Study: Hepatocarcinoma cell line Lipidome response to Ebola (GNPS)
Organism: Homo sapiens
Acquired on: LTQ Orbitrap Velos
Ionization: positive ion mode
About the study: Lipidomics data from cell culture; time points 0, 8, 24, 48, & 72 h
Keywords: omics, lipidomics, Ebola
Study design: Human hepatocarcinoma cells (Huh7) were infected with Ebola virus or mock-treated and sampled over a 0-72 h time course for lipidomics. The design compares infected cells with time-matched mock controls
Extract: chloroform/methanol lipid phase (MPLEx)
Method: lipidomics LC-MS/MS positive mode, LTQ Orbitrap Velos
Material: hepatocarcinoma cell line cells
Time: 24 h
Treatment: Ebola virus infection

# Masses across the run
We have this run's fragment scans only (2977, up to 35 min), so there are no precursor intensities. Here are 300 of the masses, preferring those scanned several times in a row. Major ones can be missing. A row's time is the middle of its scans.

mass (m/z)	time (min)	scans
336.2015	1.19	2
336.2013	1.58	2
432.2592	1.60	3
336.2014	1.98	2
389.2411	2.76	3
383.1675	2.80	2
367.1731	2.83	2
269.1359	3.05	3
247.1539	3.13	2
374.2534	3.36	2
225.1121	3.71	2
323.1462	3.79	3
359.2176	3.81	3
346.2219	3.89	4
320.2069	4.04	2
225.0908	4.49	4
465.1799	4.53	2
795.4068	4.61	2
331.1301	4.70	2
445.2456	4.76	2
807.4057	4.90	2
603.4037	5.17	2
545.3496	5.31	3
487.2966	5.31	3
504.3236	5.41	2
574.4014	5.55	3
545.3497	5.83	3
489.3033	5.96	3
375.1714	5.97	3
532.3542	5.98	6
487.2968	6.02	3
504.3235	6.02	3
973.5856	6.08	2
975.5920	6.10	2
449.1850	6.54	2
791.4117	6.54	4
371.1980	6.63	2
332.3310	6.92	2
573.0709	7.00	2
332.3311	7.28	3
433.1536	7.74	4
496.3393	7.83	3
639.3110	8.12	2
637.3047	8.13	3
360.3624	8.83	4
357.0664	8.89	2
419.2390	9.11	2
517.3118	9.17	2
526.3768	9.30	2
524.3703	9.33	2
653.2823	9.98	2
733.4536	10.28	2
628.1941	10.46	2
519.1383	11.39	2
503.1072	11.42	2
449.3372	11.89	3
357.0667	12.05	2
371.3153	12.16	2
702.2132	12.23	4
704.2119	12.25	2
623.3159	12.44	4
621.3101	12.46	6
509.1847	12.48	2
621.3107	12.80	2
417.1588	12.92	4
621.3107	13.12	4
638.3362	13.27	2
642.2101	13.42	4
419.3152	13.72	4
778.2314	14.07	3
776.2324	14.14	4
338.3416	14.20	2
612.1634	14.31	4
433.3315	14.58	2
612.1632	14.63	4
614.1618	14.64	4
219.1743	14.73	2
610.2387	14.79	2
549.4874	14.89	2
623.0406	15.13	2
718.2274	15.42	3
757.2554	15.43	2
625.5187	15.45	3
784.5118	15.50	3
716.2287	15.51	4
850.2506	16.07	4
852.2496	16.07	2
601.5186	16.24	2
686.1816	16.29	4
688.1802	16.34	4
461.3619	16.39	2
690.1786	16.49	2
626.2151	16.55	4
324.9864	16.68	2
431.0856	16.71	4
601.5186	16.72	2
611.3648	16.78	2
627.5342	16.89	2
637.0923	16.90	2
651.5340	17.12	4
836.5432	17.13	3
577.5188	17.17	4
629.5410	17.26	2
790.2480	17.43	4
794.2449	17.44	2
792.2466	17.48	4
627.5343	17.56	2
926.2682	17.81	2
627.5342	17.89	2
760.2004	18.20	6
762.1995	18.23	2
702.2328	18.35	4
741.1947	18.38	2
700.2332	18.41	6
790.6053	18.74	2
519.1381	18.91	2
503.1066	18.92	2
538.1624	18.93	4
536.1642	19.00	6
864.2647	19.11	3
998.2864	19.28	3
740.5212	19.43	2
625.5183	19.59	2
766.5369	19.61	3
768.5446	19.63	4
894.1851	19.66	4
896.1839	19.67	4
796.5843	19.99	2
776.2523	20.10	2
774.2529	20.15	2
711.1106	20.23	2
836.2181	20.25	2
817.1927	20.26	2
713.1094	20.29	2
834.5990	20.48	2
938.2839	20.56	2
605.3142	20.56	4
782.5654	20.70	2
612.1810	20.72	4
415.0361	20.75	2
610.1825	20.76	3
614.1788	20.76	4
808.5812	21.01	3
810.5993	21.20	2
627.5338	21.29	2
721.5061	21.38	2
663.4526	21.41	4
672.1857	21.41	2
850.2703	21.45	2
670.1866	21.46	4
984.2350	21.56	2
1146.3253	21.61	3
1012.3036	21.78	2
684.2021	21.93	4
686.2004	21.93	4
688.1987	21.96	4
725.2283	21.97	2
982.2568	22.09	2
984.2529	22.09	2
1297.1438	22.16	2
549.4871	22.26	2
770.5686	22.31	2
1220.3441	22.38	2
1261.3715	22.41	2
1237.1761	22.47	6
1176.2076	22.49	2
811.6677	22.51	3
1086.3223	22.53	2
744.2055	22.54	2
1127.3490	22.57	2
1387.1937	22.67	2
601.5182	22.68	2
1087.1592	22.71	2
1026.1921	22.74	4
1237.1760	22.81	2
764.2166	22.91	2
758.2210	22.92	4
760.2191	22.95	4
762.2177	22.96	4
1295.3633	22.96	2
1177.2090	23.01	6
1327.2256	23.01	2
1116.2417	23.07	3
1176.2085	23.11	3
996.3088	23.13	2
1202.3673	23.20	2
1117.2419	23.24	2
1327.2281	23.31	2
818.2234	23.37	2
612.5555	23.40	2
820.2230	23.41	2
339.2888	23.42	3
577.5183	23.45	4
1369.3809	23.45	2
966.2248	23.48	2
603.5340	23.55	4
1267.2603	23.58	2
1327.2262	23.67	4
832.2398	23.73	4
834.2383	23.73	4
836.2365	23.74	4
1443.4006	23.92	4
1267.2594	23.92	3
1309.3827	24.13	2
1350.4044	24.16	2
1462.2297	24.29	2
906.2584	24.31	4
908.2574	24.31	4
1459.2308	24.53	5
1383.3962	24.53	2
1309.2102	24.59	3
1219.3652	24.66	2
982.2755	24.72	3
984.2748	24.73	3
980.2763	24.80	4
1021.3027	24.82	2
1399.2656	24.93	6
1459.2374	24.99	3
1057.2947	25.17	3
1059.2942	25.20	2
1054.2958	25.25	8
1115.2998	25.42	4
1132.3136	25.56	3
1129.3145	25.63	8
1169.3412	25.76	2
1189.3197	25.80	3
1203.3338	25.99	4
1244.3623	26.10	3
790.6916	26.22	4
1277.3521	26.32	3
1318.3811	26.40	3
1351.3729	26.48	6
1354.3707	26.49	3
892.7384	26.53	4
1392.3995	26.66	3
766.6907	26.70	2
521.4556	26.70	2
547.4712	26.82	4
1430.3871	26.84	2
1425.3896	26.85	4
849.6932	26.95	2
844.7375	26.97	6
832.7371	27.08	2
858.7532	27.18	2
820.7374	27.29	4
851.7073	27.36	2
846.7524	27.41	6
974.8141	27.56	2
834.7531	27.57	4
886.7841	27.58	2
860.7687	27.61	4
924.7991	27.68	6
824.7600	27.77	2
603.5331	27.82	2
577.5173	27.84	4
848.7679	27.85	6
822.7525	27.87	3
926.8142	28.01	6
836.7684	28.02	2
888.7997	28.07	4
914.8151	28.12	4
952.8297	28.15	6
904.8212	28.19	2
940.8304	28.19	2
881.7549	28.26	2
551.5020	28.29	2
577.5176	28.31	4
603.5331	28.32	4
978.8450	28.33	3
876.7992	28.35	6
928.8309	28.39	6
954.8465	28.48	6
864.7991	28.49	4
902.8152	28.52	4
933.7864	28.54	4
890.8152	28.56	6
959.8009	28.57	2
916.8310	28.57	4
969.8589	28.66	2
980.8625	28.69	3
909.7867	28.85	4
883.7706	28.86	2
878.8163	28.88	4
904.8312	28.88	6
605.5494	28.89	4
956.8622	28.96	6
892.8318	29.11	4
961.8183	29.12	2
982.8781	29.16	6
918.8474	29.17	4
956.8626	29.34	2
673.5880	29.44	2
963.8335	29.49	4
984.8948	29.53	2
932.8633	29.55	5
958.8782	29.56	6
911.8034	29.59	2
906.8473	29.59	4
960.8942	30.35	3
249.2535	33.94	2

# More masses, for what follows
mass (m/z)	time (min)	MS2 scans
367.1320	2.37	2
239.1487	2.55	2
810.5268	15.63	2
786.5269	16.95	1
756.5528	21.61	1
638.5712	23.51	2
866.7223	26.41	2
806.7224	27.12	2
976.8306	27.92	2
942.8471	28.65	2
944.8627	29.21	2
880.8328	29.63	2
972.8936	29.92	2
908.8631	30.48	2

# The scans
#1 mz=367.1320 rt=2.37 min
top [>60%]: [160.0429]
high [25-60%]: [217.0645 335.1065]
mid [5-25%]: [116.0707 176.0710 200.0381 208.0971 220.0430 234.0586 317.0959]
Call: Likely COC(=O)C(NC(=O)Cc1ccccc1)C1NC(C(=O)O)C(C)(C)S1 (C17H22N2O5S, [M+H]+). Likely class: Carboxylic acids and derivatives.
Structure candidates for C17H22N2O5S [M+H]+, most likely first: COC(=O)C(NC(=O)Cc1ccccc1)C1NC(C(=O)O)C(C)(C)S1 72%; other 28%
Assigned peaks: 116.0707 = C5H10NO2+; 160.0429 = C6H10NO2S+ from *C1NC(C(=O)O)C(C)(C)S1; 176.0710 = C10H10NO2+; 200.0381 = C8H10NO3S+; 208.0971 = C11H14NO3+ from *C(NC(=O)Cc1ccccc1)C(=O)OC; 220.0430 = C11H10NO2S+; 234.0586 = C12H12NO2S+; 317.0959 = C16H17N2O3S+; 335.1065 = C16H19N2O4S+ (loss of CH4O)

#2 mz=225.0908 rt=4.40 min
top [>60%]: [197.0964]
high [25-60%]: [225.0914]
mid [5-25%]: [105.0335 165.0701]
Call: [M+H-H2O]+ of C15H14O3; best candidate, uncertain: methyl 2-hydroxy-2,2-diphenylacetate, COC(=O)C(O)(c1ccccc1)c1ccccc1.
Structure candidates for C15H14O3 [M+H-H2O]+, most likely first: methyl 2-hydroxy-2,2-diphenylacetate, COC(=O)C(O)(c1ccccc1)c1ccccc1 69%; other 31%
Assigned peaks: 105.0335 = C7H5O+; 165.0701 = C13H9+ (loss of C2H4O2); 197.0964 = C14H13O+ (loss of CO); 225.0914 = precursor

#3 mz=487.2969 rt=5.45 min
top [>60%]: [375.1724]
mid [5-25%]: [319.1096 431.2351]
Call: [M+H]+ of C29H43O4P; best candidate, uncertain: CC(C)(C)c1cc2c(c(C(C)(C)C)c1)OP(=O)(O)Oc1c(cc(C(C)(C)C)cc1C(C)(C)C)C2.
Structure candidates for C29H43O4P [M+H]+, most likely first: CC(C)(C)c1cc2c(c(C(C)(C)C)c1)OP(=O)(O)Oc1c(cc(C(C)(C)C)cc1C(C)(C)C)C2 54%; CC(C)(C)c1ccc2c(C(C)(C)C)c1Cc1c(C(C)(C)C)ccc(c1C(C)(C)C)OP(=O)(O)O2 4%; COP1(=O)Oc2c(cc(C(C)(C)C)cc2C(C)(C)C)-c2cc(C(C)(C)C)cc(C(C)(C)C)c2O1 4%; CC(C)(C)c1cc2c(c(C(C)(C)C)c1)Cc1c(cc(C(C)(C)C)cc1C(C)(C)C)OP(=O)(O)O2 4%; other 34%
Assigned peaks: 319.1096 = C17H20O4P+; 375.1724 = C21H28O4P+; 431.2351 = C25H36O4P+ (loss of C4H8)

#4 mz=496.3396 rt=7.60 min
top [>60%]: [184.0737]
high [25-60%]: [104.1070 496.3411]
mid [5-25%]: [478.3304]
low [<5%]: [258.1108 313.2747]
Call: [M+H]+ of LPC 16:0, C24H50NO7P (rule-based lipid annotation). The spectrum gives chain length, not branching or attachment site.
Assigned peaks: 104.1070 = C5H14NO+; 184.0737 = C5H15NO4P+; 313.2747 = C19H37O3+; 478.3304 = C24H49NO6P+ (loss of H2O); 496.3411 = precursor

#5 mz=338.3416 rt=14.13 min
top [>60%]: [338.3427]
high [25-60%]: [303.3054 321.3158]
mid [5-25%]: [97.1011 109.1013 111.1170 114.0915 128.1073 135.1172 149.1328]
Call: FA 22:1 amide, C22H43NO, [M+H]+ (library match). Class: fatty acid amide.
Assigned peaks: 97.1011 = C7H13+; 109.1013 = C8H13+; 111.1170 = C8H15+; 114.0915 = C6H12NO+; 128.1073 = C7H14NO+; 135.1172 = C10H15+; 149.1328 = C11H17+; 303.3054 = C22H39+ (loss of H2O + NH3); 321.3158 = C22H41O+ (loss of NH3); 338.3427 = precursor

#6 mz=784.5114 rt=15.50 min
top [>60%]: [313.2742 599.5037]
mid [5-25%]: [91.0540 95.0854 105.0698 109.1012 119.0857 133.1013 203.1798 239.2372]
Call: PS 36:4, C42H74NO10P, [M+H]+; phosphatidylserine by its class-specific fragments. Sum composition; the individual chains are not resolved.
Assigned peaks: 91.0540 = C7H7+; 95.0854 = C7H11+; 105.0698 = C8H9+; 109.1012 = C8H13+; 119.0857 = C9H11+; 133.1013 = C10H13+; 203.1798 = C15H23+; 239.2372 = C16H31O+; 313.2742 = C19H37O3+; 599.5037 = C39H67O4+

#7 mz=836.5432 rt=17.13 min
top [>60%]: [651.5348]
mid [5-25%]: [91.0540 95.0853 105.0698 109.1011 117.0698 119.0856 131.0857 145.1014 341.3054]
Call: [M+H]+ of PS 40:6, C46H78NO10P (rule-based lipid annotation). Only the total of carbons and double bonds is known.
Assigned peaks: 91.0540 = C7H7+; 95.0853 = C7H11+; 105.0698 = C8H9+; 109.1011 = C8H13+; 117.0698 = C9H9+; 119.0856 = C9H11+; 131.0857 = C10H11+; 145.1014 = C11H13+; 341.3054 = C21H41O3+

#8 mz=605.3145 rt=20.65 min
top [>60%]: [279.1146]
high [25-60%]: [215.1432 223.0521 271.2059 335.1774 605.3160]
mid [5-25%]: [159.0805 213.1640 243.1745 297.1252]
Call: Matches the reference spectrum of Bis (2,4-di-tert-butylphenyl) pentaerythritol diphosphite. Formula C33H50O6P2, ion [M+H]+, structure CC(C)(C)c1ccc(OP2OCC3(CO2)COP(Oc2ccc(C(C)(C)C)cc2C(C)(C)C)OC3)c(C(C)(C)C)c1. Regioisomers cannot be ruled out by MS2.
Assigned peaks: 159.0805 = C11H11O+; 213.1640 = C16H21+; 215.1432 = C15H19O+; 223.0521 = C11H12O3P+; 243.1745 = C17H23O+; 271.2059 = C19H27O+; 279.1146 = C15H20O3P+; 335.1774 = C19H28O3P+; 605.3160 = precursor

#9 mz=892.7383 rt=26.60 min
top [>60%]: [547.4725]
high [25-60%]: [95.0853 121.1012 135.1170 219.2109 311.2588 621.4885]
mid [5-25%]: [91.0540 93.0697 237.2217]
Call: Level 3: TG 54:8 | C57H94O6 | [M+NH4]+. Sum composition; the individual chains are not resolved.
Assigned peaks: 91.0540 = C7H7+; 93.0697 = C7H9+; 95.0853 = C7H11+; 121.1012 = C9H13+; 135.1170 = C10H15+; 219.2109 = C16H27+; 237.2217 = C16H29O+; 311.2588 = C19H35O3+; 547.4725 = C35H63O4+; 621.4885 = C41H65O4+

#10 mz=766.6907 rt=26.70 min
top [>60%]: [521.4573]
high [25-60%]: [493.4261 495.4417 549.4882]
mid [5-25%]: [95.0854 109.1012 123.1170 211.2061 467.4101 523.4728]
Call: Level 3: TG 44:1 | C47H88O6 | [M+NH4]+.
Assigned peaks: 95.0854 = C7H11+; 109.1012 = C8H13+; 123.1170 = C9H15+; 211.2061 = C14H27O+; 467.4101 = C29H55O4+; 493.4261 = C31H57O4+; 495.4417 = C31H59O4+; 521.4573 = C33H61O4+; 523.4728 = C33H63O4+; 549.4882 = C35H65O4+

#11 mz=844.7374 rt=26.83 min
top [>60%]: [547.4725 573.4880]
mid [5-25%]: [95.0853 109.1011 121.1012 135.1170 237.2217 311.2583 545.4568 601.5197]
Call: Lipid: TG 50:4 (C53H94O6, [M+NH4]+).
Assigned peaks: 95.0853 = C7H11+; 109.1011 = C8H13+; 121.1012 = C9H13+; 135.1170 = C10H15+; 237.2217 = C16H29O+; 311.2583 = C19H35O3+; 545.4568 = C35H61O4+; 547.4725 = C35H63O4+; 573.4880 = C37H65O4+; 601.5197 = C39H69O4+

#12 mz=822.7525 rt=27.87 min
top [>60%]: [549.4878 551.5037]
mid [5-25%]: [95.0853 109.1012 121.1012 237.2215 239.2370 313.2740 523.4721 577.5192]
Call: triacylglycerol; TG 48:1; C51H96O6; [M+NH4]+.
Assigned peaks: 95.0853 = C7H11+; 109.1012 = C8H13+; 121.1012 = C9H13+; 237.2215 = C16H29O+; 239.2370 = C16H31O+; 313.2740 = C19H37O3+; 523.4721 = C33H63O4+; 549.4878 = C35H65O4+; 551.5037 = C35H67O4+; 577.5192 = C37H69O4+

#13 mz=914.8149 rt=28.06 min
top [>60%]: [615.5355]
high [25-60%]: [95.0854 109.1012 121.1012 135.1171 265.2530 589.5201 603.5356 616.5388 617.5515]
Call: Lipid: TG 55:4 (C58H104O6, [M+NH4]+). Sum composition; the individual chains are not resolved.
Assigned peaks: 95.0854 = C7H11+; 109.1012 = C8H13+; 121.1012 = C9H13+; 135.1171 = C10H15+; 265.2530 = C18H33O+; 589.5201 = C38H69O4+; 603.5356 = C39H71O4+; 615.5355 = C40H71O4+; 617.5515 = C40H73O4+

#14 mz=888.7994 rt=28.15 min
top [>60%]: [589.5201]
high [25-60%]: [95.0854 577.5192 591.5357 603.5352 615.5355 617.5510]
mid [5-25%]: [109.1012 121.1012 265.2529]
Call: Lipid: TG 53:3 (C56H102O6, [M+NH4]+).
Assigned peaks: 95.0854 = C7H11+; 109.1012 = C8H13+; 121.1012 = C9H13+; 265.2529 = C18H33O+; 577.5192 = C37H69O4+; 589.5201 = C38H69O4+; 591.5357 = C38H71O4+; 603.5352 = C39H71O4+; 615.5355 = C40H71O4+; 617.5510 = C40H73O4+

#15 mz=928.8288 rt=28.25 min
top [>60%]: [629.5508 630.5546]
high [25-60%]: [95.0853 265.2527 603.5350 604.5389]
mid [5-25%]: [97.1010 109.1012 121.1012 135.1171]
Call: Level 3: TG 56:4 | C59H106O6 | [M+NH4]+.
Assigned peaks: 95.0853 = C7H11+; 97.1010 = C7H13+; 109.1012 = C8H13+; 121.1012 = C9H13+; 135.1171 = C10H15+; 265.2527 = C18H33O+; 603.5350 = C39H71O4+; 629.5508 = C41H73O4+

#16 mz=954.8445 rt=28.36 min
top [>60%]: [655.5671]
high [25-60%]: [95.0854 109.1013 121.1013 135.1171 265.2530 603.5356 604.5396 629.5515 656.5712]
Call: triacylglycerol; TG 58:5; C61H108O6; [M+NH4]+. Only the total of carbons and double bonds is known.
Assigned peaks: 95.0854 = C7H11+; 109.1013 = C8H13+; 121.1013 = C9H13+; 135.1171 = C10H15+; 265.2530 = C18H33O+; 603.5356 = C39H71O4+; 629.5515 = C41H73O4+; 655.5671 = C43H75O4+

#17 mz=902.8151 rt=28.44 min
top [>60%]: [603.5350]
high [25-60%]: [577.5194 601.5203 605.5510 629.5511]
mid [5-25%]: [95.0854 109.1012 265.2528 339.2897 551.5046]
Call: Level 3: TG 54:3 | C57H104O6 | [M+NH4]+.
Assigned peaks: 95.0854 = C7H11+; 109.1012 = C8H13+; 265.2528 = C18H33O+; 339.2897 = C21H39O3+; 551.5046 = C35H67O4+; 577.5194 = C37H69O4+; 601.5203 = C39H69O4+; 603.5350 = C39H71O4+; 605.5510 = C39H73O4+; 629.5511 = C41H73O4+

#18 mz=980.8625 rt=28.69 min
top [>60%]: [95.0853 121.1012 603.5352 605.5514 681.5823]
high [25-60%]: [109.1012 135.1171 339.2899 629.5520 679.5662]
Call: [M+NH4]+ of TG 60:6, C63H110O6 (rule-based lipid annotation). Only the total of carbons and double bonds is known.
Assigned peaks: 95.0853 = C7H11+; 109.1012 = C8H13+; 121.1012 = C9H13+; 135.1171 = C10H15+; 339.2899 = C21H39O3+; 603.5352 = C39H71O4+; 605.5514 = C39H73O4+; 629.5520 = C41H73O4+; 679.5662 = C45H75O4+; 681.5823 = C45H77O4+

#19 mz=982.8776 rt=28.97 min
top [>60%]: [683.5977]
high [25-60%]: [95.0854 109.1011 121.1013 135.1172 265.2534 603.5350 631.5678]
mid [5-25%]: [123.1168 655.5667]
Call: [M+NH4]+ of TG 60:5, C63H112O6 (rule-based lipid annotation).
Assigned peaks: 95.0854 = C7H11+; 109.1011 = C8H13+; 121.1013 = C9H13+; 123.1168 = C9H15+; 135.1172 = C10H15+; 265.2534 = C18H33O+; 603.5350 = C39H71O4+; 631.5678 = C41H75O4+; 655.5667 = C43H75O4+; 683.5977 = C45H79O4+

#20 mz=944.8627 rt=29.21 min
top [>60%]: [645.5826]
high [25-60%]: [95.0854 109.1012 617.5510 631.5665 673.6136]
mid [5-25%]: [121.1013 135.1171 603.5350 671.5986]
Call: [M+NH4]+ of TG 57:3, C60H110O6 (rule-based lipid annotation). Only the total of carbons and double bonds is known.
Assigned peaks: 95.0854 = C7H11+; 109.1012 = C8H13+; 121.1013 = C9H13+; 135.1171 = C10H15+; 603.5350 = C39H71O4+; 617.5510 = C40H73O4+; 631.5665 = C41H75O4+; 645.5826 = C42H77O4+; 671.5986 = C44H79O4+; 673.6136 = C44H81O4+

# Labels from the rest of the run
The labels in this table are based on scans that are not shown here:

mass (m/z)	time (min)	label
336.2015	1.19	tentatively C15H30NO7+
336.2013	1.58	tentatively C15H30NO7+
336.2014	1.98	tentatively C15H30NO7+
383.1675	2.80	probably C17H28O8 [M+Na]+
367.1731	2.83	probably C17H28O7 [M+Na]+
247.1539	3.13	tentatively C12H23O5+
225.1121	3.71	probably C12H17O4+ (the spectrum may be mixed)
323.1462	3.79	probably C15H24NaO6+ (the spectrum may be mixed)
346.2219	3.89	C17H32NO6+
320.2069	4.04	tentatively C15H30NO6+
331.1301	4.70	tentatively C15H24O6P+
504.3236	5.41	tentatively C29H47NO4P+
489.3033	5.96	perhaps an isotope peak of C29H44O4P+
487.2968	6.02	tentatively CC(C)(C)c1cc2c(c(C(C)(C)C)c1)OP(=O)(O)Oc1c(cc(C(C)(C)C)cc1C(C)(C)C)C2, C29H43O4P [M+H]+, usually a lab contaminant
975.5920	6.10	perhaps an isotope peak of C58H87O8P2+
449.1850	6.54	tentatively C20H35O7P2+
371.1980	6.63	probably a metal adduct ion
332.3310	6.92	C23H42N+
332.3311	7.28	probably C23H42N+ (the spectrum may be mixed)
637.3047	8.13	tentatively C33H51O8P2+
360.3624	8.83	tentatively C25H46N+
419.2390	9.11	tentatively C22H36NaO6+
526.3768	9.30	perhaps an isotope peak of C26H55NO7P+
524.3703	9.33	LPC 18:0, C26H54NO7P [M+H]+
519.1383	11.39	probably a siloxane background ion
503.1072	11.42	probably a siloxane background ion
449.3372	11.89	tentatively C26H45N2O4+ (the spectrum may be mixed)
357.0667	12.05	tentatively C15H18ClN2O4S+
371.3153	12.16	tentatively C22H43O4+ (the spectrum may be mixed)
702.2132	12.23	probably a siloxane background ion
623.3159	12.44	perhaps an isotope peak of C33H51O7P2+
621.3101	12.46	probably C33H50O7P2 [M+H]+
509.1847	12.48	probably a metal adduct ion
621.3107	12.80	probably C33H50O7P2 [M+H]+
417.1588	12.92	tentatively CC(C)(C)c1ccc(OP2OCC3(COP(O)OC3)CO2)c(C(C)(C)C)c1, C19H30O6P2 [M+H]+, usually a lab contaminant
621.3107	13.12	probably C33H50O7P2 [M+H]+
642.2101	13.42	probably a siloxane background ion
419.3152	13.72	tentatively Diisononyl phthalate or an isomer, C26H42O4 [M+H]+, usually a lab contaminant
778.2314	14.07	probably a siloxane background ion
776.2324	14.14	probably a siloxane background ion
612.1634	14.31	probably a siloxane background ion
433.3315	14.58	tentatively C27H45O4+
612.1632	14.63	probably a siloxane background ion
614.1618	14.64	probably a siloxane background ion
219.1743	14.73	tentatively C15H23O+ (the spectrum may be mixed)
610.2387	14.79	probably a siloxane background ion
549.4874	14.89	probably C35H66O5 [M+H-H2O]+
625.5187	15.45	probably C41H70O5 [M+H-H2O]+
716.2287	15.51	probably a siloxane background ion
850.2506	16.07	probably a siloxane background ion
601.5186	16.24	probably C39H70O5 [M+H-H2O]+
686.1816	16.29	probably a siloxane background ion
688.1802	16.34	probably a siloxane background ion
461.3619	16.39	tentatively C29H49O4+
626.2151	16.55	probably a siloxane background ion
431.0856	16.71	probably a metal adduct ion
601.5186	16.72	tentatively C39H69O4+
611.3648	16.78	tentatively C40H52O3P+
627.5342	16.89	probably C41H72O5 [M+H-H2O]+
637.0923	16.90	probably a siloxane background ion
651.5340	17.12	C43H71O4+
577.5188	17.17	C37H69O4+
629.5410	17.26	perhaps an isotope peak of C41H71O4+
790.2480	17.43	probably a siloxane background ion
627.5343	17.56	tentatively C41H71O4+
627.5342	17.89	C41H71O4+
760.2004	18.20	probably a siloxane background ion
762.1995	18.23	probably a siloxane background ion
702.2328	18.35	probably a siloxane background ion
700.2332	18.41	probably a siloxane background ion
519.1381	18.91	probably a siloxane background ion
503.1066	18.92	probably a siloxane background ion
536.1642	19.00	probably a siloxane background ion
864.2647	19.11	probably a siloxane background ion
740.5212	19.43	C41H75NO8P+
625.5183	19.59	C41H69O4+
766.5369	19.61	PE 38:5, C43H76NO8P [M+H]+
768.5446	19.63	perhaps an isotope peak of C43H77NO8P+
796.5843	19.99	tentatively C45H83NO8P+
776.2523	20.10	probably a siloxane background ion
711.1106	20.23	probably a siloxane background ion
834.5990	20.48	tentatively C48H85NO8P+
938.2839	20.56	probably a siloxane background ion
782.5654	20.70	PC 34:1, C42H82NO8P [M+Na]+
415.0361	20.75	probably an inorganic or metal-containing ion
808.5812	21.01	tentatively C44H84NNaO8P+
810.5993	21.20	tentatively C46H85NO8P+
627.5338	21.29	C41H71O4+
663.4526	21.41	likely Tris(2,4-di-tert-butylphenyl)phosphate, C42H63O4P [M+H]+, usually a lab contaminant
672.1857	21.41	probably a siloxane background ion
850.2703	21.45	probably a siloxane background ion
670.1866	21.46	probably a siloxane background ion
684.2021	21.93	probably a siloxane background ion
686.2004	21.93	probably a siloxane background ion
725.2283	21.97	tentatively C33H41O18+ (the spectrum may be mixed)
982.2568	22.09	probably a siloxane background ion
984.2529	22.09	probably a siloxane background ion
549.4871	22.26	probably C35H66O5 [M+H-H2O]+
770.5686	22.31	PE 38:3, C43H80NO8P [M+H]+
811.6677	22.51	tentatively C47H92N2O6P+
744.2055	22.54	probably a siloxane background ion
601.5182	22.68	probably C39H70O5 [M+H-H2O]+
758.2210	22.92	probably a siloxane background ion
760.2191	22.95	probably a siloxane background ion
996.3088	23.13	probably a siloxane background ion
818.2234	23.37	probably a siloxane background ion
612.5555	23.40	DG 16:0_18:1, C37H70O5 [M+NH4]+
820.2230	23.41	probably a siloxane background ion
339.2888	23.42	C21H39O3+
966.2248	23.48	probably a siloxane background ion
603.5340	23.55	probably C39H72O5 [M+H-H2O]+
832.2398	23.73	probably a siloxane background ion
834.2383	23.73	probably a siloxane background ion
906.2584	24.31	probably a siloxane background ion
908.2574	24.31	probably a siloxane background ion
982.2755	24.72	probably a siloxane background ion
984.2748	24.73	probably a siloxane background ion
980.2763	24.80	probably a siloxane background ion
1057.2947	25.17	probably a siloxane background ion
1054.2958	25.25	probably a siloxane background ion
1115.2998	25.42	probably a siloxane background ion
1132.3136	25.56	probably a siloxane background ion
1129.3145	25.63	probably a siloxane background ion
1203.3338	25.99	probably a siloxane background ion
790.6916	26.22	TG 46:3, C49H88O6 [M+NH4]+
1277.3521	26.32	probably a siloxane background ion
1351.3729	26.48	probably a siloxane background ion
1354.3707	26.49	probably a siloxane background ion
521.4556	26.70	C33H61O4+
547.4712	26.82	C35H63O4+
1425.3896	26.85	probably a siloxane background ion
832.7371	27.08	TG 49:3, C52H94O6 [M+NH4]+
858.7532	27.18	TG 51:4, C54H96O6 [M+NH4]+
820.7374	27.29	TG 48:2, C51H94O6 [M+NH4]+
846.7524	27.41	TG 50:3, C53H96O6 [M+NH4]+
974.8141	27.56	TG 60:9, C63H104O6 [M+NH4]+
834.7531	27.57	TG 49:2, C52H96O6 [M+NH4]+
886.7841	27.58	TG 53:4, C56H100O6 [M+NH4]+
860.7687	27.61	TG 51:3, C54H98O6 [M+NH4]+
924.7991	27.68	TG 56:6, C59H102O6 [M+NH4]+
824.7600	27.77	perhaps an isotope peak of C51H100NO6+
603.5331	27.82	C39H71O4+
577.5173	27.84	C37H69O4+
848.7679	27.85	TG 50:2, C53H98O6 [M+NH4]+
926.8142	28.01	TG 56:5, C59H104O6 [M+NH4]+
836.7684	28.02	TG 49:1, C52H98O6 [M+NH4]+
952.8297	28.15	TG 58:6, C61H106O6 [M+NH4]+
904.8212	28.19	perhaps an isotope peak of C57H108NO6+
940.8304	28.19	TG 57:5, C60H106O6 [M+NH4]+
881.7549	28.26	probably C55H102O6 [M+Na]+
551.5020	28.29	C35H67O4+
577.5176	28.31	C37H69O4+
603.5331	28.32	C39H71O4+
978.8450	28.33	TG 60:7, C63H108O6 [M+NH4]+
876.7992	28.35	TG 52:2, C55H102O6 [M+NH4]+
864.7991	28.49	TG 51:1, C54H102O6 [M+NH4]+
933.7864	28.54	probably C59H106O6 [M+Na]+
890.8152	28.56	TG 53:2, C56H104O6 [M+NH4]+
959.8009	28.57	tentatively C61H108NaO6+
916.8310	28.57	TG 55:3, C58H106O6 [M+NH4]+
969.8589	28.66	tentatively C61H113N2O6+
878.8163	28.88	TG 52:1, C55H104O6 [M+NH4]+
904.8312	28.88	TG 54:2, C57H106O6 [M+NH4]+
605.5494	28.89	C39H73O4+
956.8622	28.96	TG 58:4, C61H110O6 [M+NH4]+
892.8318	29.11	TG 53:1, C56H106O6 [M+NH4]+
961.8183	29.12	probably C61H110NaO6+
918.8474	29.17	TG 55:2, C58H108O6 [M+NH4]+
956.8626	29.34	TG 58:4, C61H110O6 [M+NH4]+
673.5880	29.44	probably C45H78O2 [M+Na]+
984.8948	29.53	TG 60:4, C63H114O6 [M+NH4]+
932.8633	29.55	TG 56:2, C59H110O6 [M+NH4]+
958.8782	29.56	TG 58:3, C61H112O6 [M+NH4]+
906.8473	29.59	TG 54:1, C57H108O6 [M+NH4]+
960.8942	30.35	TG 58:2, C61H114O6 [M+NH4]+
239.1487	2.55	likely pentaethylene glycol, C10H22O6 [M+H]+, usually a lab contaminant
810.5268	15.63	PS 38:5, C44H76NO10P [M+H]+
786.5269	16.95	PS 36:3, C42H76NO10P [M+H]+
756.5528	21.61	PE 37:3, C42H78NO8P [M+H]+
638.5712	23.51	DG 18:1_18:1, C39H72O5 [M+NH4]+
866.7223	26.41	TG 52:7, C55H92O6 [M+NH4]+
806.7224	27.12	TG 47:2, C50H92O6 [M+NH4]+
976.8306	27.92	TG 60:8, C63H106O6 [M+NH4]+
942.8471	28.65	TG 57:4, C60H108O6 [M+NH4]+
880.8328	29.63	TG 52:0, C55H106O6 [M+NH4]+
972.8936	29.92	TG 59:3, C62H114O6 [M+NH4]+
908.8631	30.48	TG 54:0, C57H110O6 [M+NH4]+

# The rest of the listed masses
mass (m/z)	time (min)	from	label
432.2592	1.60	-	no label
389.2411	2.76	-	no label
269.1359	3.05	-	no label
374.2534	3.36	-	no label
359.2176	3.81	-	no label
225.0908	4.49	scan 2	tentatively methyl 2-hydroxy-2,2-diphenylacetate, C15H14O3 [M+H-H2O]+
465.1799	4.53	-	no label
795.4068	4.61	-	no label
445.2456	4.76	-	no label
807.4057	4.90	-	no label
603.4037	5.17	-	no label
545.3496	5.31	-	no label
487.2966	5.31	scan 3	tentatively CC(C)(C)c1cc2c(c(C(C)(C)C)c1)OP(=O)(O)Oc1c(cc(C(C)(C)C)cc1C(C)(C)C)C2, C29H43O4P [M+H]+, usually a lab contaminant
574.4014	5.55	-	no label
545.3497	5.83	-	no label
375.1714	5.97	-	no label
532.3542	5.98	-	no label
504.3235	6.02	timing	probably [M+NH4]+ of the molecule that gives 487.2968 (C29H43O4P), usually a lab contaminant
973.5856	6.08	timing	probably [2M+H]+ of the molecule that gives 487.2968 (C29H43O4P), usually a lab contaminant
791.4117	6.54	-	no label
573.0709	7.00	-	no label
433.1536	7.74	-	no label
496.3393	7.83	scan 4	LPC 16:0, C24H50NO7P [M+H]+
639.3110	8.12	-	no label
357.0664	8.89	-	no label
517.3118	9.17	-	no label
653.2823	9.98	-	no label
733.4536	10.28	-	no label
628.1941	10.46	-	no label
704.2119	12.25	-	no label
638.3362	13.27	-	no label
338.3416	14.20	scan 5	putatively FA 22:1 amide, C22H43NO [M+H]+, usually a lab contaminant
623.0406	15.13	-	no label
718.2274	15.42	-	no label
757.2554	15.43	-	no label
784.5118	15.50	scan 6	PS 36:4, C42H74NO10P [M+H]+
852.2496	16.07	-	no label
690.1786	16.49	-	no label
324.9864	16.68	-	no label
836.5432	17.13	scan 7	PS 40:6, C46H78NO10P [M+H]+
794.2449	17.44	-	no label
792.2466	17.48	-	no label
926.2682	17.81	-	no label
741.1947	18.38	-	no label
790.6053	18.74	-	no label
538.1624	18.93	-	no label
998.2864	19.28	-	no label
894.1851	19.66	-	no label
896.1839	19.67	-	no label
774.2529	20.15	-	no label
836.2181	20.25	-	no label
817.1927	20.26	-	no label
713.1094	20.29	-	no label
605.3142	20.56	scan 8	putatively Bis (2,4-di-tert-butylphenyl) pentaerythritol diphosphite, C33H50O6P2 [M+H]+, usually a lab contaminant
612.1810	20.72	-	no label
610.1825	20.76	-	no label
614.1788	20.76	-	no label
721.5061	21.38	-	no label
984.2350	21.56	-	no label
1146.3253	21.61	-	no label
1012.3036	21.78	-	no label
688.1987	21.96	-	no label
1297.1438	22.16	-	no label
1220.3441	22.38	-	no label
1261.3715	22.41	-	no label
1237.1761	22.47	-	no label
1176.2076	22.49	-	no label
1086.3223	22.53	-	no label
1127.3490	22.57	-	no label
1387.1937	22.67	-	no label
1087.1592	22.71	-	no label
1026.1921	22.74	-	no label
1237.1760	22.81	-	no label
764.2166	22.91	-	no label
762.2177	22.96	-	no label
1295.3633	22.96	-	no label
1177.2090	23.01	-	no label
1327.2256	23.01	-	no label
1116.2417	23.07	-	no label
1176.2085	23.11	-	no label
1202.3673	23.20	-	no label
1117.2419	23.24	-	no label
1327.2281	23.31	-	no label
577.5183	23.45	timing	probably [M+H-H2O]+ of the molecule that gives 612.5555 (DG 16:0_18:1)
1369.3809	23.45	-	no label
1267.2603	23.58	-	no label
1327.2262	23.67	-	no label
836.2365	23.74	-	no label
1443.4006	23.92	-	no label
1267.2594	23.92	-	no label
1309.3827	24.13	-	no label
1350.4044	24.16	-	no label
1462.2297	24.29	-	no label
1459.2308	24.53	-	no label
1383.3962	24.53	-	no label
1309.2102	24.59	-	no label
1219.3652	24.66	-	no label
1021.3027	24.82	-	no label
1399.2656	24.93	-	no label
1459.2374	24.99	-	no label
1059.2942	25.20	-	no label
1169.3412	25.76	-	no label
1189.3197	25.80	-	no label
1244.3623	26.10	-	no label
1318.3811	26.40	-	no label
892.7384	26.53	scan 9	TG 54:8, C57H94O6 [M+NH4]+
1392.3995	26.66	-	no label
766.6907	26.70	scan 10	TG 44:1, C47H88O6 [M+NH4]+
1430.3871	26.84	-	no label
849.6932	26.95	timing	probably [M+Na]+ of the molecule that gives 844.7375 (TG 50:4)
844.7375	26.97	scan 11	TG 50:4, C53H94O6 [M+NH4]+
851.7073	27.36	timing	probably [M+Na]+ of the molecule that gives 846.7524 (TG 50:3)
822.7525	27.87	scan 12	TG 48:1, C51H96O6 [M+NH4]+
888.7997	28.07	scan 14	TG 53:3, C56H102O6 [M+NH4]+
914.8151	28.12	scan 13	TG 55:4, C58H104O6 [M+NH4]+
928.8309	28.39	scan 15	TG 56:4, C59H106O6 [M+NH4]+
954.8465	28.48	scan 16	TG 58:5, C61H108O6 [M+NH4]+
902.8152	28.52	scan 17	TG 54:3, C57H104O6 [M+NH4]+
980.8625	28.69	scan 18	TG 60:6, C63H110O6 [M+NH4]+
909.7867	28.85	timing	probably [M+Na]+ of the molecule that gives 904.8312 (TG 54:2)
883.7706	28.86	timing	probably [M+Na]+ of the molecule that gives 878.8163 (TG 52:1)
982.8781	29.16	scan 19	TG 60:5, C63H112O6 [M+NH4]+
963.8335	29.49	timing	probably [M+Na]+ of the molecule that gives 958.8782 (TG 58:3)
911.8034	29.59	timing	probably [M+Na]+ of the molecule that gives 906.8473 (TG 54:1)
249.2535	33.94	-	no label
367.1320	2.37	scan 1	likely COC(=O)C(NC(=O)Cc1ccccc1)C1NC(C(=O)O)C(C)(C)S1, C17H22N2O5S [M+H]+
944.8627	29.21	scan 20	TG 57:3, C60H110O6 [M+NH4]+

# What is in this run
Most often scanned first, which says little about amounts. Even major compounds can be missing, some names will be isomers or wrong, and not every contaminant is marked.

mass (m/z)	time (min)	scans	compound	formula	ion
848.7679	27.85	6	TG 50:2	C53H98O6	[M+NH4]+
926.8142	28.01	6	TG 56:5	C59H104O6	[M+NH4]+
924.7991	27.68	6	TG 56:6	C59H102O6	[M+NH4]+
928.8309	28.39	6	TG 56:4	C59H106O6	[M+NH4]+
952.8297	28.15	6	TG 58:6	C61H106O6	[M+NH4]+
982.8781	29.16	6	TG 60:5	C63H112O6	[M+NH4]+
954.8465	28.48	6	TG 58:5	C61H108O6	[M+NH4]+
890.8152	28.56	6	TG 53:2	C56H104O6	[M+NH4]+
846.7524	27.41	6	TG 50:3	C53H96O6	[M+NH4]+
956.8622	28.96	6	TG 58:4	C61H110O6	[M+NH4]+
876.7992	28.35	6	TG 52:2	C55H102O6	[M+NH4]+
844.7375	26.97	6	TG 50:4	C53H94O6	[M+NH4]+
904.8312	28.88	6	TG 54:2	C57H106O6	[M+NH4]+
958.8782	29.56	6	TG 58:3	C61H112O6	[M+NH4]+
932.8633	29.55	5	TG 56:2	C59H110O6	[M+NH4]+
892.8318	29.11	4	TG 53:1	C56H106O6	[M+NH4]+
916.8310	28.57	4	TG 55:3	C58H106O6	[M+NH4]+
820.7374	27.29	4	TG 48:2	C51H94O6	[M+NH4]+
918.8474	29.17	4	TG 55:2	C58H108O6	[M+NH4]+
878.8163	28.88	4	TG 52:1	C55H104O6	[M+NH4]+
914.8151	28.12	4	TG 55:4	C58H104O6	[M+NH4]+
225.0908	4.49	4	tentatively methyl 2-hydroxy-2,2-diphenylacetate	C15H14O3	[M+H-H2O]+
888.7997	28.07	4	TG 53:3	C56H102O6	[M+NH4]+
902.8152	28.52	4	TG 54:3	C57H104O6	[M+NH4]+
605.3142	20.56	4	putatively Bis (2,4-di-tert-butylphenyl) pentaerythritol diphosphite, usually a lab contaminant	C33H50O6P2	[M+H]+
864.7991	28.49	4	TG 51:1	C54H102O6	[M+NH4]+
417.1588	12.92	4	tentatively CC(C)(C)c1ccc(OP2OCC3(COP(O)OC3)CO2)c(C(C)(C)C)c1, usually a lab contaminant	C19H30O6P2	[M+H]+
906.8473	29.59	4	TG 54:1	C57H108O6	[M+NH4]+
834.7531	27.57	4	TG 49:2	C52H96O6	[M+NH4]+
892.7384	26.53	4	TG 54:8	C57H94O6	[M+NH4]+
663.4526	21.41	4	likely Tris(2,4-di-tert-butylphenyl)phosphate, usually a lab contaminant	C42H63O4P	[M+H]+
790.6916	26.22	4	TG 46:3	C49H88O6	[M+NH4]+
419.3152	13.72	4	tentatively Diisononyl phthalate or an isomer, usually a lab contaminant	C26H42O4	[M+H]+
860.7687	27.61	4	TG 51:3	C54H98O6	[M+NH4]+
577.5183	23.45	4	DG 16:0_18:1	C37H70O5	probably [M+H-H2O]+
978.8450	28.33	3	TG 60:7	C63H108O6	[M+NH4]+
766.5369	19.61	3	PE 38:5	C43H76NO8P	[M+H]+
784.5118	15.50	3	PS 36:4	C42H74NO10P	[M+H]+
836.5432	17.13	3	PS 40:6	C46H78NO10P	[M+H]+
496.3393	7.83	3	LPC 16:0	C24H50NO7P	[M+H]+
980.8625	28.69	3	TG 60:6	C63H110O6	[M+NH4]+
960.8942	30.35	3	TG 58:2	C61H114O6	[M+NH4]+
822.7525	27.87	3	TG 48:1	C51H96O6	[M+NH4]+
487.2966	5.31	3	tentatively CC(C)(C)c1cc2c(c(C(C)(C)C)c1)OP(=O)(O)Oc1c(cc(C(C)(C)C)cc1C(C)(C)C)C2, usually a lab contaminant	C29H43O4P	[M+H]+
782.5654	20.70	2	PC 34:1	C42H82NO8P	[M+Na]+
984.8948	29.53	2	TG 60:4	C63H114O6	[M+NH4]+
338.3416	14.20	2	putatively FA 22:1 amide, usually a lab contaminant	C22H43NO	[M+H]+
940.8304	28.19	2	TG 57:5	C60H106O6	[M+NH4]+
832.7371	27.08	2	TG 49:3	C52H94O6	[M+NH4]+
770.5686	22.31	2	PE 38:3	C43H80NO8P	[M+H]+
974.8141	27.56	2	TG 60:9	C63H104O6	[M+NH4]+
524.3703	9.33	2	LPC 18:0	C26H54NO7P	[M+H]+
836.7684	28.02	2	TG 49:1	C52H98O6	[M+NH4]+
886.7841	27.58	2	TG 53:4	C56H100O6	[M+NH4]+
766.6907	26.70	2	TG 44:1	C47H88O6	[M+NH4]+
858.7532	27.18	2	TG 51:4	C54H96O6	[M+NH4]+
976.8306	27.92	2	TG 60:8	C63H106O6	[M+NH4]+
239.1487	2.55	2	likely pentaethylene glycol, usually a lab contaminant	C10H22O6	[M+H]+
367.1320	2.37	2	likely COC(=O)C(NC(=O)Cc1ccccc1)C1NC(C(=O)O)C(C)(C)S1	C17H22N2O5S	[M+H]+
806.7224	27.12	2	TG 47:2	C50H92O6	[M+NH4]+
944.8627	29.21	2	TG 57:3	C60H110O6	[M+NH4]+
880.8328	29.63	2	TG 52:0	C55H106O6	[M+NH4]+
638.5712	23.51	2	DG 18:1_18:1	C39H72O5	[M+NH4]+
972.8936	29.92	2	TG 59:3	C62H114O6	[M+NH4]+
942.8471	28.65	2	TG 57:4	C60H108O6	[M+NH4]+
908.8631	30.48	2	TG 54:0	C57H110O6	[M+NH4]+
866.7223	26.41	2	TG 52:7	C55H92O6	[M+NH4]+
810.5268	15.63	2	PS 38:5	C44H76NO10P	[M+H]+
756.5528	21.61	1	PE 37:3	C42H78NO8P	[M+H]+
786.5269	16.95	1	PS 36:3	C42H76NO10P	[M+H]+